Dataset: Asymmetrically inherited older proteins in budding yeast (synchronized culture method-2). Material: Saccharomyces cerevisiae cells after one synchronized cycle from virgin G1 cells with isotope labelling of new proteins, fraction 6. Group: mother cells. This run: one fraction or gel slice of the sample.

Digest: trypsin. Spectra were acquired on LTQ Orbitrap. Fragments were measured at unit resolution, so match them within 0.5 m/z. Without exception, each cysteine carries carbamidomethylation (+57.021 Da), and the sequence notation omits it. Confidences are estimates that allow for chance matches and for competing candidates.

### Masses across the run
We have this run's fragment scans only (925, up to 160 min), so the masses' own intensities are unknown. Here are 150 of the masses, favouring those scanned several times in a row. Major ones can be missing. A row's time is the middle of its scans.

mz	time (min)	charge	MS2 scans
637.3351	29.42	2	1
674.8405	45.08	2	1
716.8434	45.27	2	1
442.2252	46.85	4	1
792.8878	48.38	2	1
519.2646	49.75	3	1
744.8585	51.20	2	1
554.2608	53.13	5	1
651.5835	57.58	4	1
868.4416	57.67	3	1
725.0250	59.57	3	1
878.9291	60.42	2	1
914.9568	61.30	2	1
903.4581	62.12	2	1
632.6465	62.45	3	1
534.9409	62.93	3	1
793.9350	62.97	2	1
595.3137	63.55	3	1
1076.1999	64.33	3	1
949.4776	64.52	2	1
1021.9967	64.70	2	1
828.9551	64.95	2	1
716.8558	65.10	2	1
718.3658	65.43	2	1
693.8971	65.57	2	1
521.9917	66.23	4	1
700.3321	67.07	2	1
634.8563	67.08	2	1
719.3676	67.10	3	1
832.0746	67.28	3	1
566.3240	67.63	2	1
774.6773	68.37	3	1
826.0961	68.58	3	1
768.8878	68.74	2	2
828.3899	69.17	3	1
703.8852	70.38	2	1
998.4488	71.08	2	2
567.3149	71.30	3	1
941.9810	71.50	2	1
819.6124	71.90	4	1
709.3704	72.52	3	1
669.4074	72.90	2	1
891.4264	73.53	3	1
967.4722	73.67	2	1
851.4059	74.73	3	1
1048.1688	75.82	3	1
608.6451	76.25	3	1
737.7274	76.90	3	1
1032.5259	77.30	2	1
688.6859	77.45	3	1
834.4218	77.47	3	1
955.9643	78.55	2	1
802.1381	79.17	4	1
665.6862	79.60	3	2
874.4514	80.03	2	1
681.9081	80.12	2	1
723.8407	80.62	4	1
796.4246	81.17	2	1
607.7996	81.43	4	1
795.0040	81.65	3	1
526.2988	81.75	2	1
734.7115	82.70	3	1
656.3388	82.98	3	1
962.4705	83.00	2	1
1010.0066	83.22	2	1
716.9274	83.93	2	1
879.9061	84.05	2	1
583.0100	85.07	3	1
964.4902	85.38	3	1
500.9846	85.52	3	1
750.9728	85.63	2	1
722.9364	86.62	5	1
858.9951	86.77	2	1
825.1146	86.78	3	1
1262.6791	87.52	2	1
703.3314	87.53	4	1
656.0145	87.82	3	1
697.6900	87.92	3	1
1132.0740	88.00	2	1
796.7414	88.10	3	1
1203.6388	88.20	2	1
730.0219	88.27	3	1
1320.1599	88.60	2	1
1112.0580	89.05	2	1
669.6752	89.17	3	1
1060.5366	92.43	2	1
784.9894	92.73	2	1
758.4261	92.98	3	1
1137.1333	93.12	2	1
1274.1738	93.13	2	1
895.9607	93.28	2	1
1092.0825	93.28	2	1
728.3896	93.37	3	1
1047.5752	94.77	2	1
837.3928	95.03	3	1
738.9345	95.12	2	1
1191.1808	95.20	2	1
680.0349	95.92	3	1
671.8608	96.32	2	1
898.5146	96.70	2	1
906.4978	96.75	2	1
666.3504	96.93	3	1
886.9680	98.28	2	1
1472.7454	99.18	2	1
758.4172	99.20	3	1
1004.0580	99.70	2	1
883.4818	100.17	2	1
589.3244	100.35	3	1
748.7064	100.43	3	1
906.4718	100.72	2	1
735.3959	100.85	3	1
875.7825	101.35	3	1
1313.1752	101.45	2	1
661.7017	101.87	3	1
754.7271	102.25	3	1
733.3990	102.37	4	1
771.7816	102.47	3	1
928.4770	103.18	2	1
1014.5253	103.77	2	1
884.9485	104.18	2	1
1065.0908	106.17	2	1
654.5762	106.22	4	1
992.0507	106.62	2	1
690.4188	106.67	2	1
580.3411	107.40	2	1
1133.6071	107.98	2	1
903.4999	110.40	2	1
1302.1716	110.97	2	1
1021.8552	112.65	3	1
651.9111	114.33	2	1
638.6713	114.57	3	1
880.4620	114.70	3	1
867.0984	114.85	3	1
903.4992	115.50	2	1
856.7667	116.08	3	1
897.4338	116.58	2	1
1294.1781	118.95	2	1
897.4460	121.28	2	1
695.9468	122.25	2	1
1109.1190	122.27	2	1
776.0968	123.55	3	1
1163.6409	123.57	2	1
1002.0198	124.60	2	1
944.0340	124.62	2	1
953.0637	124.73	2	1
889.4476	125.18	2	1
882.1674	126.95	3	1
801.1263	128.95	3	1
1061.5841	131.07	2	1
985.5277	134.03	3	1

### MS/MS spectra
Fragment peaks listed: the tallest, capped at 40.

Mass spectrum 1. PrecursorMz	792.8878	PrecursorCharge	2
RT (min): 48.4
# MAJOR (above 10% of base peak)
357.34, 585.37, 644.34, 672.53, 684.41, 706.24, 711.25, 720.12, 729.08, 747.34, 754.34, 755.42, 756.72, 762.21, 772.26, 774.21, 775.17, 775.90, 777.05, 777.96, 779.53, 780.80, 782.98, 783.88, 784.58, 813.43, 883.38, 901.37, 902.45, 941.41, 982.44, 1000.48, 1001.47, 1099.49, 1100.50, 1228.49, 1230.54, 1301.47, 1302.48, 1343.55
Peptide: KIDEVVEQCEAHK
How sure: 99%
From: Glutamine-dependent NAD(+) synthetase (QNS1, P38795)
Assigned peaks: 644.34 = y5, 772.26 = y6, 901.37 = y7, 1000.48 = y8, 1099.49 = y9, 1228.49 = y10, 1343.55 = y11, 672.53 = y11++, 729.08 = y12++, 357.34 = b3, 585.37 = b5, 684.41 = b6, 813.43 = b7, 941.41 = b8, 1230.54 = b10, 1301.47 = b11, 754.34 = y6-H2O, 883.38 = y7-H2O, 982.44 = y8-H2O, 720.12 = b12++ or y12-H2O++, 783.88 = prec-H2O++, 902.45 = y7 isotope, 1001.47 = y8 isotope, 1100.50 = y9 isotope, 1302.48 = b11 isotope

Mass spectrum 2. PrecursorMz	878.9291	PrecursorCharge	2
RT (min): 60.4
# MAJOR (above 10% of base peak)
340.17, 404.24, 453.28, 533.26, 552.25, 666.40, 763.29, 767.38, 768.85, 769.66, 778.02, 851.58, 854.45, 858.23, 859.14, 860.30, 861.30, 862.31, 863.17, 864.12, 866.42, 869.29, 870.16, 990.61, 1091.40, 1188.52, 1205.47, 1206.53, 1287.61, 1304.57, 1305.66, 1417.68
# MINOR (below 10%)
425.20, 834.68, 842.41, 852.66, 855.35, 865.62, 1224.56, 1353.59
Peptide: MAHIVNTINTEEGAEK
How sure: 99%
From: Nucleolar complex protein 14 (NOP14, Q99207)
Assigned peaks: 404.24 = y4, 533.26 = y5, 763.29 = y7, 990.61 = y9, 1091.40 = y10, 1205.47 = y11, 1304.57 = y12, 1417.68 = y13, 778.02 = y14++, 340.17 = b3, 453.28 = b4, 552.25 = b5, 666.40 = b6, 767.38 = b7, 1224.56 = b11, 1353.59 = b12, 860.30 = y8-NH3, 1188.52 = y11-NH3, 1287.61 = y12-NH3, 768.85 = y14-H2O++, 425.20 = a4, 870.16 = prec-H2O++, 1305.66 = y12 isotope

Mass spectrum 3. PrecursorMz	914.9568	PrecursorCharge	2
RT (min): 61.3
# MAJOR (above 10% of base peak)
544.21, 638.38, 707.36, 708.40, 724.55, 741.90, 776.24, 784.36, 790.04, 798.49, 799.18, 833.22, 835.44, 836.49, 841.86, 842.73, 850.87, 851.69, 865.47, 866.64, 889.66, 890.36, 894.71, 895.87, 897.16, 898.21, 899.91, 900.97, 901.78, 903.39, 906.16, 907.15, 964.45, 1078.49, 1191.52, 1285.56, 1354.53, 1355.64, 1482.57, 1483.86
Peptide: REEEYKENLYQLSK
How sure: 99%
From: Ribosome assembly factor MRT4 (MRT4, P33201)
Assigned peaks: 638.38 = y5, 865.47 = y7, 1285.56 = y10, 544.21 = b4, 707.36 = b5, 835.44 = b6, 964.45 = b7, 1078.49 = b8, 1191.52 = b9, 1354.53 = b10, 1482.57 = b11, 741.90 = b11++, 798.49 = b12++, 841.86 = b13++, 906.16 = prec-H2O++, 708.40 = b5 isotope, 836.49 = b6 isotope, 1355.64 = b10 isotope

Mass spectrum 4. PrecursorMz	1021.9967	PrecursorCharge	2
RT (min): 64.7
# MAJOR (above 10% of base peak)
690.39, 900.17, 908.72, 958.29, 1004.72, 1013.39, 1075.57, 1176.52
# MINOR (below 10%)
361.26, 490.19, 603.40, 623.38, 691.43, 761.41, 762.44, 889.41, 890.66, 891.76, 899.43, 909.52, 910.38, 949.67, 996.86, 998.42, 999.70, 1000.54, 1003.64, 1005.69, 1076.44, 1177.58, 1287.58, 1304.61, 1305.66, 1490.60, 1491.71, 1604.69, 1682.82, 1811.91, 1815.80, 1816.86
Peptide: KVPNNWQTGEQASLEEGR
How sure: 99%
From: Protein EMP47 (EMP47, P43555)
Assigned peaks: 361.26 = y3, 490.19 = y4, 603.40 = y5, 690.39 = y6, 761.41 = y7, 889.41 = y8, 1075.57 = y10, 1176.52 = y11, 1304.61 = y12, 1490.60 = y13, 1604.69 = y14, 1815.80 = y16, 908.72 = y16++, 958.29 = y17++, 1682.82 = b15, 1811.91 = b16, 1287.58 = y12-NH3, 899.43 = y16-H2O++, 691.43 = y6 isotope, 762.44 = y7 isotope, 1076.44 = y10 isotope, 1177.58 = y11 isotope, 1305.66 = y12 isotope, 1491.71 = y13 isotope, 1816.86 = y16 isotope

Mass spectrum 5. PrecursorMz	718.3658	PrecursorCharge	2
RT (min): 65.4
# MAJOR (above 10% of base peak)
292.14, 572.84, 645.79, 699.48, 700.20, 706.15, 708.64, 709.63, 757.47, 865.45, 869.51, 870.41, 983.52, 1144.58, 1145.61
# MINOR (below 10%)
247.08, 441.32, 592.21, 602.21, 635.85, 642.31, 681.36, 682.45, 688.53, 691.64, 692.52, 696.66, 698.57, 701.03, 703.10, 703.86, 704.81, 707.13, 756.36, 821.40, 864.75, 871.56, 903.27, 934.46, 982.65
Peptide: YKPIIEEEAGMR
How sure: 90%
From: COPII coat assembly protein SEC16 (SEC16, P48415)
Assigned peaks: 692.52 = y6, 821.40 = y7, 934.46 = y8, 1144.58 = y10, 572.84 = y10++, 292.14 = b2, 1145.61 = y10 isotope

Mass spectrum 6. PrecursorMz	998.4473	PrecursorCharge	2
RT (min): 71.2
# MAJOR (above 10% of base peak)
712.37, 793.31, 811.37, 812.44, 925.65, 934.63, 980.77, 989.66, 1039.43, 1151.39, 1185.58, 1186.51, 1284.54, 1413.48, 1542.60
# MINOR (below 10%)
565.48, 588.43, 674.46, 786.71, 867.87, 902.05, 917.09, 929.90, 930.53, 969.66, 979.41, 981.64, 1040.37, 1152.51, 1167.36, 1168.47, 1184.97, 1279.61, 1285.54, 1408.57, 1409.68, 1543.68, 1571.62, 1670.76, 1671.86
Peptide: HGMKEEVPGWQEYYDK
How sure: 99%
From: Elongation factor 2 (EFT1, P32324)
Assigned peaks: 588.43 = y4, 1185.58 = y9, 1284.54 = y10, 1413.48 = y11, 1542.60 = y12, 1670.76 = y13, 929.90 = y15++, 712.37 = b6, 811.37 = b7, 1151.39 = b10, 1279.61 = b11, 1408.57 = b12, 1571.62 = b13, 867.87 = b14++, 925.65 = b15++, 1167.36 = y9-H2O, 793.31 = b7-H2O, 989.66 = prec-H2O++, 812.44 = b7 isotope, 1152.51 = b10 isotope, 1186.51 = y9 isotope, 1285.54 = y10 isotope, 1409.68 = b12 isotope, 1671.86 = y13 isotope

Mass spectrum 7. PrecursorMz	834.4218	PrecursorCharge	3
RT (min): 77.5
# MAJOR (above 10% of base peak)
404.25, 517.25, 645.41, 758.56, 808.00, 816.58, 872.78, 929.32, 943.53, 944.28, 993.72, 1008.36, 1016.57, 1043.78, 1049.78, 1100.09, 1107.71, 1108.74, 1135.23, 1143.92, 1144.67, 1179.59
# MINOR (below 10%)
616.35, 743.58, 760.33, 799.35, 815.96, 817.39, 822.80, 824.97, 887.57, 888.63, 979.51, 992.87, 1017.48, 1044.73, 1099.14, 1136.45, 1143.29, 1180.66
Peptide: SKAEAESLYQSKYEELQITAGR
How sure: 99%
From: Keratin, type II cytoskeletal 1 (KRT1, P04264, Homo sapiens) (or a close relative), a common contaminant
Assigned peaks: 404.25 = y4, 517.25 = y5, 645.41 = y6, 758.56 = y7, 887.57 = y8, 1016.57 = y9, 1179.59 = y10, 943.53 = y16++, 1008.36 = y17++, 1043.78 = y18++, 1143.92 = y20++, 616.35 = b6, 816.58 = b8, 979.51 = b9, 1107.71 = b10, 743.58 = b13++, 808.00 = b14++, 872.78 = b15++, 929.32 = b16++, 992.87 = b17++, 1049.78 = b18++, 1100.09 = b19++, 1099.14 = y19-H2O++, 817.39 = b8 isotope, 1017.48 = y9 isotope, 1180.66 = y10 isotope

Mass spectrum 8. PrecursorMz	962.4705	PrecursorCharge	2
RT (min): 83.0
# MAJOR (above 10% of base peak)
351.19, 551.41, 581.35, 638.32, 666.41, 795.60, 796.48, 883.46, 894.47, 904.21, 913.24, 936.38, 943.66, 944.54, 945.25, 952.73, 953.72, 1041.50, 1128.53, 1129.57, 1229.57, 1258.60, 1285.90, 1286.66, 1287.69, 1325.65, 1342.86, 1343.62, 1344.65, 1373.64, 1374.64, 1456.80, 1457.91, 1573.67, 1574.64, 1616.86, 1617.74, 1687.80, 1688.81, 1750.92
Peptide: VHACIGGTSFVEDAEGLR[Label:13C(6)]
How sure: 99%
From: ATP-dependent RNA helicase eIF4A (TIF1, P10081)
Assigned peaks: 351.19 = y3, 551.41 = y5, 666.41 = y6, 795.60 = y7, 894.47 = y8, 1041.50 = y9, 1128.53 = y10, 1229.57 = y11, 1286.66 = y12, 1343.62 = y13, 1456.80 = y14, 1616.86 = y15, 1687.80 = y16, 913.24 = y17++, 581.35 = b5, 638.32 = b6, 883.46 = b9, 1258.60 = b12, 1373.64 = b13, 1573.67 = b15, 1325.65 = y13-H2O, 1287.69 = y12 isotope, 1344.65 = y13 isotope, 1374.64 = b13 isotope, 1457.91 = y14 isotope, 1574.64 = b15 isotope, 1688.81 = y16 isotope

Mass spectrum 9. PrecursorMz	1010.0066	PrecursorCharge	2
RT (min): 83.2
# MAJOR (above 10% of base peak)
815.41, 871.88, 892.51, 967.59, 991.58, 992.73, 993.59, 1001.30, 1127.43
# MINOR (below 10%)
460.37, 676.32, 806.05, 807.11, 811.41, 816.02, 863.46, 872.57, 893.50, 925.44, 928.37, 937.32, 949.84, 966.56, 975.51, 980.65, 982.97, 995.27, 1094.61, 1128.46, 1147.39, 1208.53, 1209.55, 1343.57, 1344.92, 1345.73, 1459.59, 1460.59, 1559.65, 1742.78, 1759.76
Peptide: YLLGLNHNSDSESESILK
How sure: 99%
From: U3 small nucleolar RNA-associated protein 20 (UTP20, P35194)
Assigned peaks: 460.37 = y4, 676.32 = y6, 892.51 = y8, 1094.61 = y10, 1208.53 = y11, 1345.73 = y12, 1459.59 = y13, 815.41 = y15++, 871.88 = y16++, 811.41 = b7, 925.44 = b8, 1127.43 = b10, 1343.57 = b12, 1559.65 = b14, 1759.76 = b16, 995.27 = b9-NH3, 1001.30 = prec-H2O++, 893.50 = y8 isotope, 1128.46 = b10 isotope, 1209.55 = y11 isotope, 1460.59 = y13 isotope

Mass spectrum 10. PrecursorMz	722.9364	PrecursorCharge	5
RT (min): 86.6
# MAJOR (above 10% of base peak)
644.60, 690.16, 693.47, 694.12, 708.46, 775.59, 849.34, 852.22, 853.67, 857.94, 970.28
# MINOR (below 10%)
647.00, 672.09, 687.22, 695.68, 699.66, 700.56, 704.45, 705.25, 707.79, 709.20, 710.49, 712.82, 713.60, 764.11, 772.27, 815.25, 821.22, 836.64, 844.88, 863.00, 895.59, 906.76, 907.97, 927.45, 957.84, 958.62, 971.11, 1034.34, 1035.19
Peptide: SLGNHVMGMIEDDHSTSQQQQPLDFTSEHTLK
How sure: 90%
From: Protein SLA2 (SLA2, P33338)
Assigned peaks: 644.60 = y11++, 708.46 = y12++, 857.94 = y22+++, 895.59 = y23+++, 927.45 = b9, 863.00 = b16++, 970.28 = b18++, 690.16 = b19+++, 775.59 = b21+++

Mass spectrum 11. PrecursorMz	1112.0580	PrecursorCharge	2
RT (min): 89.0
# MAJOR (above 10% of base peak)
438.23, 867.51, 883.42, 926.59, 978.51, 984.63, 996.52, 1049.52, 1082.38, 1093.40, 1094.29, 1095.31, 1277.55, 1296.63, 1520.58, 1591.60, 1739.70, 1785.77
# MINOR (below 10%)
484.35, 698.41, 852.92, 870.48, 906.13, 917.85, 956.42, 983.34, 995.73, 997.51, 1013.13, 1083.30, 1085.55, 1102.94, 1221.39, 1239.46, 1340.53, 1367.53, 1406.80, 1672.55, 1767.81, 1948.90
Peptide: EEIFIANEGVHTGQFIYAGK
How sure: 99%
From: Large ribosomal subunit protein uL2B (RPL2B, P0CX46)
Assigned peaks: 438.23 = y4, 698.41 = y6, 883.42 = y8, 984.63 = y9, 1277.55 = y12, 1406.80 = y13, 1520.58 = y14, 1591.60 = y15, 852.92 = y16++, 926.59 = y17++, 983.34 = y18++, 1239.46 = b11, 1340.53 = b12, 1672.55 = b15, 1785.77 = b16, 1948.90 = b17, 1085.55 = b10-NH3, 1221.39 = b11-H2O, 1767.81 = b16-H2O, 1102.94 = prec-H2O++

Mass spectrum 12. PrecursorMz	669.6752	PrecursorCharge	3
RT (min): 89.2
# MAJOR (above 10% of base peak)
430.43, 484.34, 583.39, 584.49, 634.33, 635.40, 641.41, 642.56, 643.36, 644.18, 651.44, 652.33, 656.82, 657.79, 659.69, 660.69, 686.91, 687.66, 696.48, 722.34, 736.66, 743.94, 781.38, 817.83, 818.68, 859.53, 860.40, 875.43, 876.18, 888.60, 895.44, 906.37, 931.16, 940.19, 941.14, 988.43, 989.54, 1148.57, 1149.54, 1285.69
Peptide: KEDYVSPSLEYLVEHAK
How sure: 99%
From: Nuclear migration protein NUM1 (NUM1, Q00402)
Assigned peaks: 484.34 = y4, 583.39 = y5, 696.48 = y6, 859.53 = y7, 430.43 = y7++, 988.43 = y8, 1285.69 = y11, 643.36 = y11++, 686.91 = y12++, 736.66 = y13++, 875.43 = y15++, 940.19 = y16++, 635.40 = b5, 722.34 = b6, 906.37 = b8, 1148.57 = b10, 895.44 = b15++, 931.16 = b16++, 817.83 = y14++ or b14-H2O++, 584.49 = y5 isotope, 860.40 = y7 isotope, 989.54 = y8 isotope, 1149.54 = b10 isotope

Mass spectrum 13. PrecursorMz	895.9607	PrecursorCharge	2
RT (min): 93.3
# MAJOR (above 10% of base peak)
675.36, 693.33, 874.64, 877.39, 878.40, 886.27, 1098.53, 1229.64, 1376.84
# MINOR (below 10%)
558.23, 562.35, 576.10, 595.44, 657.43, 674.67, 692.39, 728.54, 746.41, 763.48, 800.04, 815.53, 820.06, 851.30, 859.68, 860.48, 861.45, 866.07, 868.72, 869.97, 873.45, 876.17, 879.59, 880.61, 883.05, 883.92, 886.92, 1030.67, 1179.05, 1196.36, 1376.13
Peptide: TDVVFMPVSGYSGANLK[Label:13C(6)]
How sure: 85%
From: Eukaryotic peptide chain release factor GTP-binding subunit (SUP35, P05453)
Assigned peaks: 595.44 = y6, 815.53 = y8, 1098.53 = y11, 1229.64 = y12, 1376.84 = y13, 562.35 = b5, 693.33 = b6, 675.36 = b6-H2O, 861.45 = a8, 886.92 = prec-H2O++

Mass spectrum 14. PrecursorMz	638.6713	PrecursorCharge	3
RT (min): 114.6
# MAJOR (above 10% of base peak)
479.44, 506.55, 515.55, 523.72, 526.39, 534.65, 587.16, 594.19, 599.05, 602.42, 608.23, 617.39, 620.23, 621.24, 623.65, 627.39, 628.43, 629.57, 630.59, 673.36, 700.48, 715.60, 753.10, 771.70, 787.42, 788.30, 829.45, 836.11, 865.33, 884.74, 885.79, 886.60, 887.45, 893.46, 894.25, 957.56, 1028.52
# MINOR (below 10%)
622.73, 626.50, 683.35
Peptide: KDETLIEQAVNFLEHK
How sure: 99%
From: tRNA endonuclease VMS1 (VMS1, Q04311)
Assigned peaks: 526.39 = y4, 673.36 = y5, 787.42 = y6, 886.60 = y7, 771.70 = y13++, 836.11 = y14++, 893.46 = y15++, 700.48 = b6, 829.45 = b7, 1028.52 = b9, 621.24 = b11++, 683.35 = b6-NH3, 479.44 = y8++ or b8++, 884.74 = b15++ or y15-H2O++, 957.56 = y8 or b8, 788.30 = y6 isotope, 887.45 = y7 isotope

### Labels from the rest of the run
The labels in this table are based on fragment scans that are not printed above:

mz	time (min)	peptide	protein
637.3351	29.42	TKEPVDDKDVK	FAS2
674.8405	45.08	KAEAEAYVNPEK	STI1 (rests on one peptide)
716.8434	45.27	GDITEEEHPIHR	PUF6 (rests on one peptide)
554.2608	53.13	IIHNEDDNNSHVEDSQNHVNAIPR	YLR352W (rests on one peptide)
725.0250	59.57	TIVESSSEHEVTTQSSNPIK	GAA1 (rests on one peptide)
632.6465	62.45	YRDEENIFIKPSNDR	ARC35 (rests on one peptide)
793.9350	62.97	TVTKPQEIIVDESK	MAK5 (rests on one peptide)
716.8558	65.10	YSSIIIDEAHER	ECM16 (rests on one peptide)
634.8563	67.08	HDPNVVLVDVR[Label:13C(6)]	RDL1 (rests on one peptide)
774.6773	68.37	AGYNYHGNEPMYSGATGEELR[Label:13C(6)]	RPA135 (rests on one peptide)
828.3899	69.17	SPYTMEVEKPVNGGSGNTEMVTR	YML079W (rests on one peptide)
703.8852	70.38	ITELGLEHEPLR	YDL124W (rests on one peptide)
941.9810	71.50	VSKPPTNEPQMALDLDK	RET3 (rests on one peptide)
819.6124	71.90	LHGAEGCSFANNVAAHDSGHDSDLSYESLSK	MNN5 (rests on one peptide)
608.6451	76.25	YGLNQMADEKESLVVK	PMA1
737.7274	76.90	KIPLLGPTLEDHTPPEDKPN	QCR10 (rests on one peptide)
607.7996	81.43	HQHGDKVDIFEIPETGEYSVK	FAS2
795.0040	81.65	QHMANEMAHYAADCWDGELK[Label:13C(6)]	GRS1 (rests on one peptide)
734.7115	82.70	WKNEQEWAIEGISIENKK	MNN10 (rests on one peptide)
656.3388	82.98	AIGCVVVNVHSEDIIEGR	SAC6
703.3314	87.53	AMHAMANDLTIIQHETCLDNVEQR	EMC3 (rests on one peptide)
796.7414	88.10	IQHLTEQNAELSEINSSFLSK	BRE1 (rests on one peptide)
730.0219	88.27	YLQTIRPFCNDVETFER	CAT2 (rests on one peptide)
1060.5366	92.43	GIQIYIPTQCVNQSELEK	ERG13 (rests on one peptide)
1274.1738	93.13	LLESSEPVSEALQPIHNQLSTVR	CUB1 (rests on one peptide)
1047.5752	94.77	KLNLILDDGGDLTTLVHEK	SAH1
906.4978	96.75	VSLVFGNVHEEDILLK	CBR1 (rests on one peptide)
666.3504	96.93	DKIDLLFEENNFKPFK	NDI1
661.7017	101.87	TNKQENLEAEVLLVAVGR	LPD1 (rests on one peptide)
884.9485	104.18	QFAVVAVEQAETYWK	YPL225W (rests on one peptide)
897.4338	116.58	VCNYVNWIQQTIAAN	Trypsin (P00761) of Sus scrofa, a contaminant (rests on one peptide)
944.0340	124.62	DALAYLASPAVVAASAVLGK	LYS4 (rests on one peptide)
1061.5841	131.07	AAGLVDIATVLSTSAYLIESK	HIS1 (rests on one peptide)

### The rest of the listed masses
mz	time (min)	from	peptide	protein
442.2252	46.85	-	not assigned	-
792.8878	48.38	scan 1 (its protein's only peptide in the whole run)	KIDEVVEQCEAHK	QNS1 (rests on one peptide)
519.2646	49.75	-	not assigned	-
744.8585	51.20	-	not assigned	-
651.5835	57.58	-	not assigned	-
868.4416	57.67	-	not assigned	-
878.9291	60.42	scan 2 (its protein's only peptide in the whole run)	MAHIVNTINTEEGAEK	NOP14 (rests on one peptide)
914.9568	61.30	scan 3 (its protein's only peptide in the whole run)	REEEYKENLYQLSK	MRT4 (rests on one peptide)
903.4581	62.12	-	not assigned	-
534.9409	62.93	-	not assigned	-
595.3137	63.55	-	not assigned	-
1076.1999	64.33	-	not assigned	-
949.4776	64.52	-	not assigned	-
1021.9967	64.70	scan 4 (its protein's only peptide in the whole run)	KVPNNWQTGEQASLEEGR	EMP47 (rests on one peptide)
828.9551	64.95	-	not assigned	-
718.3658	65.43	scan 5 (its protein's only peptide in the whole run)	YKPIIEEEAGMR	SEC16 (rests on one peptide)
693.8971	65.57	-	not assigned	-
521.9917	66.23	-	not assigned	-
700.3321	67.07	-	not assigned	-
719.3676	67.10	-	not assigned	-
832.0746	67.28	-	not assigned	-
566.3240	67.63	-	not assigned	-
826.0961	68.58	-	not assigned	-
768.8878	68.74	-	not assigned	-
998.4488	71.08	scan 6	HGMKEEVPGWQEYYDK	EFT1
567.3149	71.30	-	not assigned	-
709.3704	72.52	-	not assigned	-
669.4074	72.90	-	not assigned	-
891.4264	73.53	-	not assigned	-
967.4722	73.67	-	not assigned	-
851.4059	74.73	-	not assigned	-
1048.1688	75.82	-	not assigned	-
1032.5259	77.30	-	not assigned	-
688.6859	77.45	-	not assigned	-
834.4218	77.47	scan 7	SKAEAESLYQSKYEELQITAGR	KRT1 of Homo sapiens (or a close relative), a contaminant
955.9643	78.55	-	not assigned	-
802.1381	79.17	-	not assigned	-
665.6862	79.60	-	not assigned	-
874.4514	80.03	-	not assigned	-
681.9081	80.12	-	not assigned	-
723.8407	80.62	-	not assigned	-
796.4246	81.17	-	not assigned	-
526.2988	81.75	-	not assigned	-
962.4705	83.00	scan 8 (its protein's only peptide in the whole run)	VHACIGGTSFVEDAEGLR[Label:13C(6)]	TIF1 (rests on one peptide)
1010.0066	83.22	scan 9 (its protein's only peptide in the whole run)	YLLGLNHNSDSESESILK	UTP20 (rests on one peptide)
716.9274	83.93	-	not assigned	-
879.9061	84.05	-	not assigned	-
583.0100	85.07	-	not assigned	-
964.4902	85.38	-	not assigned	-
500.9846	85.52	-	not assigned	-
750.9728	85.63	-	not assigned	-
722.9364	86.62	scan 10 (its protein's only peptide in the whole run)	SLGNHVMGMIEDDHSTSQQQQPLDFTSEHTLK	SLA2 (rests on one peptide)
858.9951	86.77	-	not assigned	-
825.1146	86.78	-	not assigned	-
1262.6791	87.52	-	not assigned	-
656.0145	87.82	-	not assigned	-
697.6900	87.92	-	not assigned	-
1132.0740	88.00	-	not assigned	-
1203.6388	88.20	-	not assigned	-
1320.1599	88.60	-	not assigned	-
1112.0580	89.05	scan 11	EEIFIANEGVHTGQFIYAGK	RPL2B
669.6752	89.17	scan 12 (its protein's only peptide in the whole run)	KEDYVSPSLEYLVEHAK	NUM1 (rests on one peptide)
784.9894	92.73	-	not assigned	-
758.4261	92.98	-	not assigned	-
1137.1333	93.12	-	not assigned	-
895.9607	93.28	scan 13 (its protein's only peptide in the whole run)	TDVVFMPVSGYSGANLK[Label:13C(6)]	SUP35 (rests on one peptide)
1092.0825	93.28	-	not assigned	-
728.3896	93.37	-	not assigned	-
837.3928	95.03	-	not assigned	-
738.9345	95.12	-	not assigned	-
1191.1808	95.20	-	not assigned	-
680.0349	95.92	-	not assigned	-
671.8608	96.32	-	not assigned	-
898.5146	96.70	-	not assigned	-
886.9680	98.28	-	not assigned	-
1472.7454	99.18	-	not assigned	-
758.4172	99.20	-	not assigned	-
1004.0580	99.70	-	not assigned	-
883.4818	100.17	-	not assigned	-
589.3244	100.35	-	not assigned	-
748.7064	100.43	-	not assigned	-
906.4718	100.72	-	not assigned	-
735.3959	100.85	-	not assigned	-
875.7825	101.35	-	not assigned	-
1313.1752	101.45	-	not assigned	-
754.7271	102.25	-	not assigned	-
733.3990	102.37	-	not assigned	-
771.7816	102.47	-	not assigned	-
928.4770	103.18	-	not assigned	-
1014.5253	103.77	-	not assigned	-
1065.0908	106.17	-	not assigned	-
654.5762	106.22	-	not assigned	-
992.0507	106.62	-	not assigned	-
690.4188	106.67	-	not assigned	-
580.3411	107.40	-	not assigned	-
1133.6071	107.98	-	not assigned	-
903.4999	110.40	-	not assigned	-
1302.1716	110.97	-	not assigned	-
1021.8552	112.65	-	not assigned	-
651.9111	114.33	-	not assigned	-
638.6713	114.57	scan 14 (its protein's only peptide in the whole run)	KDETLIEQAVNFLEHK	VMS1 (rests on one peptide)
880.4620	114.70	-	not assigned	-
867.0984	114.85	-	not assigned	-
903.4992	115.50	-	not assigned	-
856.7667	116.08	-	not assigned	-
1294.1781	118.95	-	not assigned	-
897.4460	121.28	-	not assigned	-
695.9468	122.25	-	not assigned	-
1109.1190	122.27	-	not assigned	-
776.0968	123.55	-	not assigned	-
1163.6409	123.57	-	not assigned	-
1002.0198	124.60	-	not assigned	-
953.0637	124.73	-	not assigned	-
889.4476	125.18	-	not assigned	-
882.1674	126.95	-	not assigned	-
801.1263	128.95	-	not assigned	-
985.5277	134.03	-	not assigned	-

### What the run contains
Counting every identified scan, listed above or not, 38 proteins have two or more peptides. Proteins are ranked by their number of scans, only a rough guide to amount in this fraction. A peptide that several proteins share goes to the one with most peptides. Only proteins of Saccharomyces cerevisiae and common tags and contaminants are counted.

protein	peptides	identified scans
Glyceraldehyde-3-phosphate dehydrogenase 2 (TDH2, P00358) (or a close relative)	3	56
Elongation factor 1-alpha (TEF1, P02994)	3	42
Phosphoglycerate kinase (PGK1, P00560)	2	29
Keratin, type I cytoskeletal 9 (KRT9, P35527, Homo sapiens), a common contaminant	4	9
Fatty acid synthase subunit alpha (FAS2, P19097)	5	7
Elongation factor 2 (EFT1, P32324)	3	6
Elongation factor 3A (YEF3, P16521)	3	6
Alcohol dehydrogenase 1 (ADH1, P00330)	3	6
Isocitrate dehydrogenase [NADP], mitochondrial (IDP1, P21954)	2	6
Pyruvate decarboxylase isozyme 1 (PDC1, P06169)	2	6
Hexokinase-1 (HXK1, P04806)	3	5
Small ribosomal subunit protein uS8A (RPS22A, P0C0W1) (or a close relative)	3	4
Malate synthase 1 (MLS1, P30952)	2	4
Small ribosomal subunit protein eS1B (RPS1B, P23248)	2	4
ATP synthase subunit beta, mitochondrial (ATP2, P00830)	2	4
Heat shock protein 60, mitochondrial (HSP60, P19882)	3	3
Plasma membrane ATPase 1 (PMA1, P05030)	2	3
Small ribosomal subunit protein eS12 (RPS12, P48589)	2	3
Fimbrin (SAC6, P32599)	2	3
Adenosylhomocysteinase (SAH1, P39954)	2	3
rRNA 2'-O-methyltransferase fibrillarin (NOP1, P15646)	2	3
Dihydroxy-acid dehydratase, mitochondrial (ILV3, P39522)	2	3
Ketol-acid reductoisomerase, mitochondrial (ILV5, P06168)	2	3
Magnesium-activated aldehyde dehydrogenase, cytosolic (ALD6, P54115)	2	3
S-adenosylmethionine decarboxylase proenzyme (SPE2, P21182)	2	3
Enolase 1 (ENO1, P00924)	2	2
Large ribosomal subunit protein uL2B (RPL2B, P0CX46)	2	2
Chorismate synthase ARO2 (ARO2, P28777)	2	2
eIF-2-alpha kinase activator GCN1 (GCN1, P33892)	2	2
Glycine dehydrogenase (decarboxylating), mitochondrial (GCV2, P49095)	2	2
Triosephosphate isomerase (TPI1, P00942)	2	2
Heat shock protein homolog SSE1 (SSE1, P32589)	2	2
Rotenone-insensitive NADH-ubiquinone oxidoreductase, mitochondrial (NDI1, P32340)	2	2
Large ribosomal subunit protein eL19A (RPL19A, P0CX82)	2	2
Small ribosomal subunit protein eS6A (RPS6A, P0CX37)	2	2
Eukaryotic initiation factor 4F subunit p130 (TIF4632, P39936)	2	2
Large ribosomal subunit protein uL14A (RPL23A, P0CX41)	2	2
Keratin, type II cytoskeletal 1 (KRT1, P04264, Homo sapiens), a common contaminant	2	2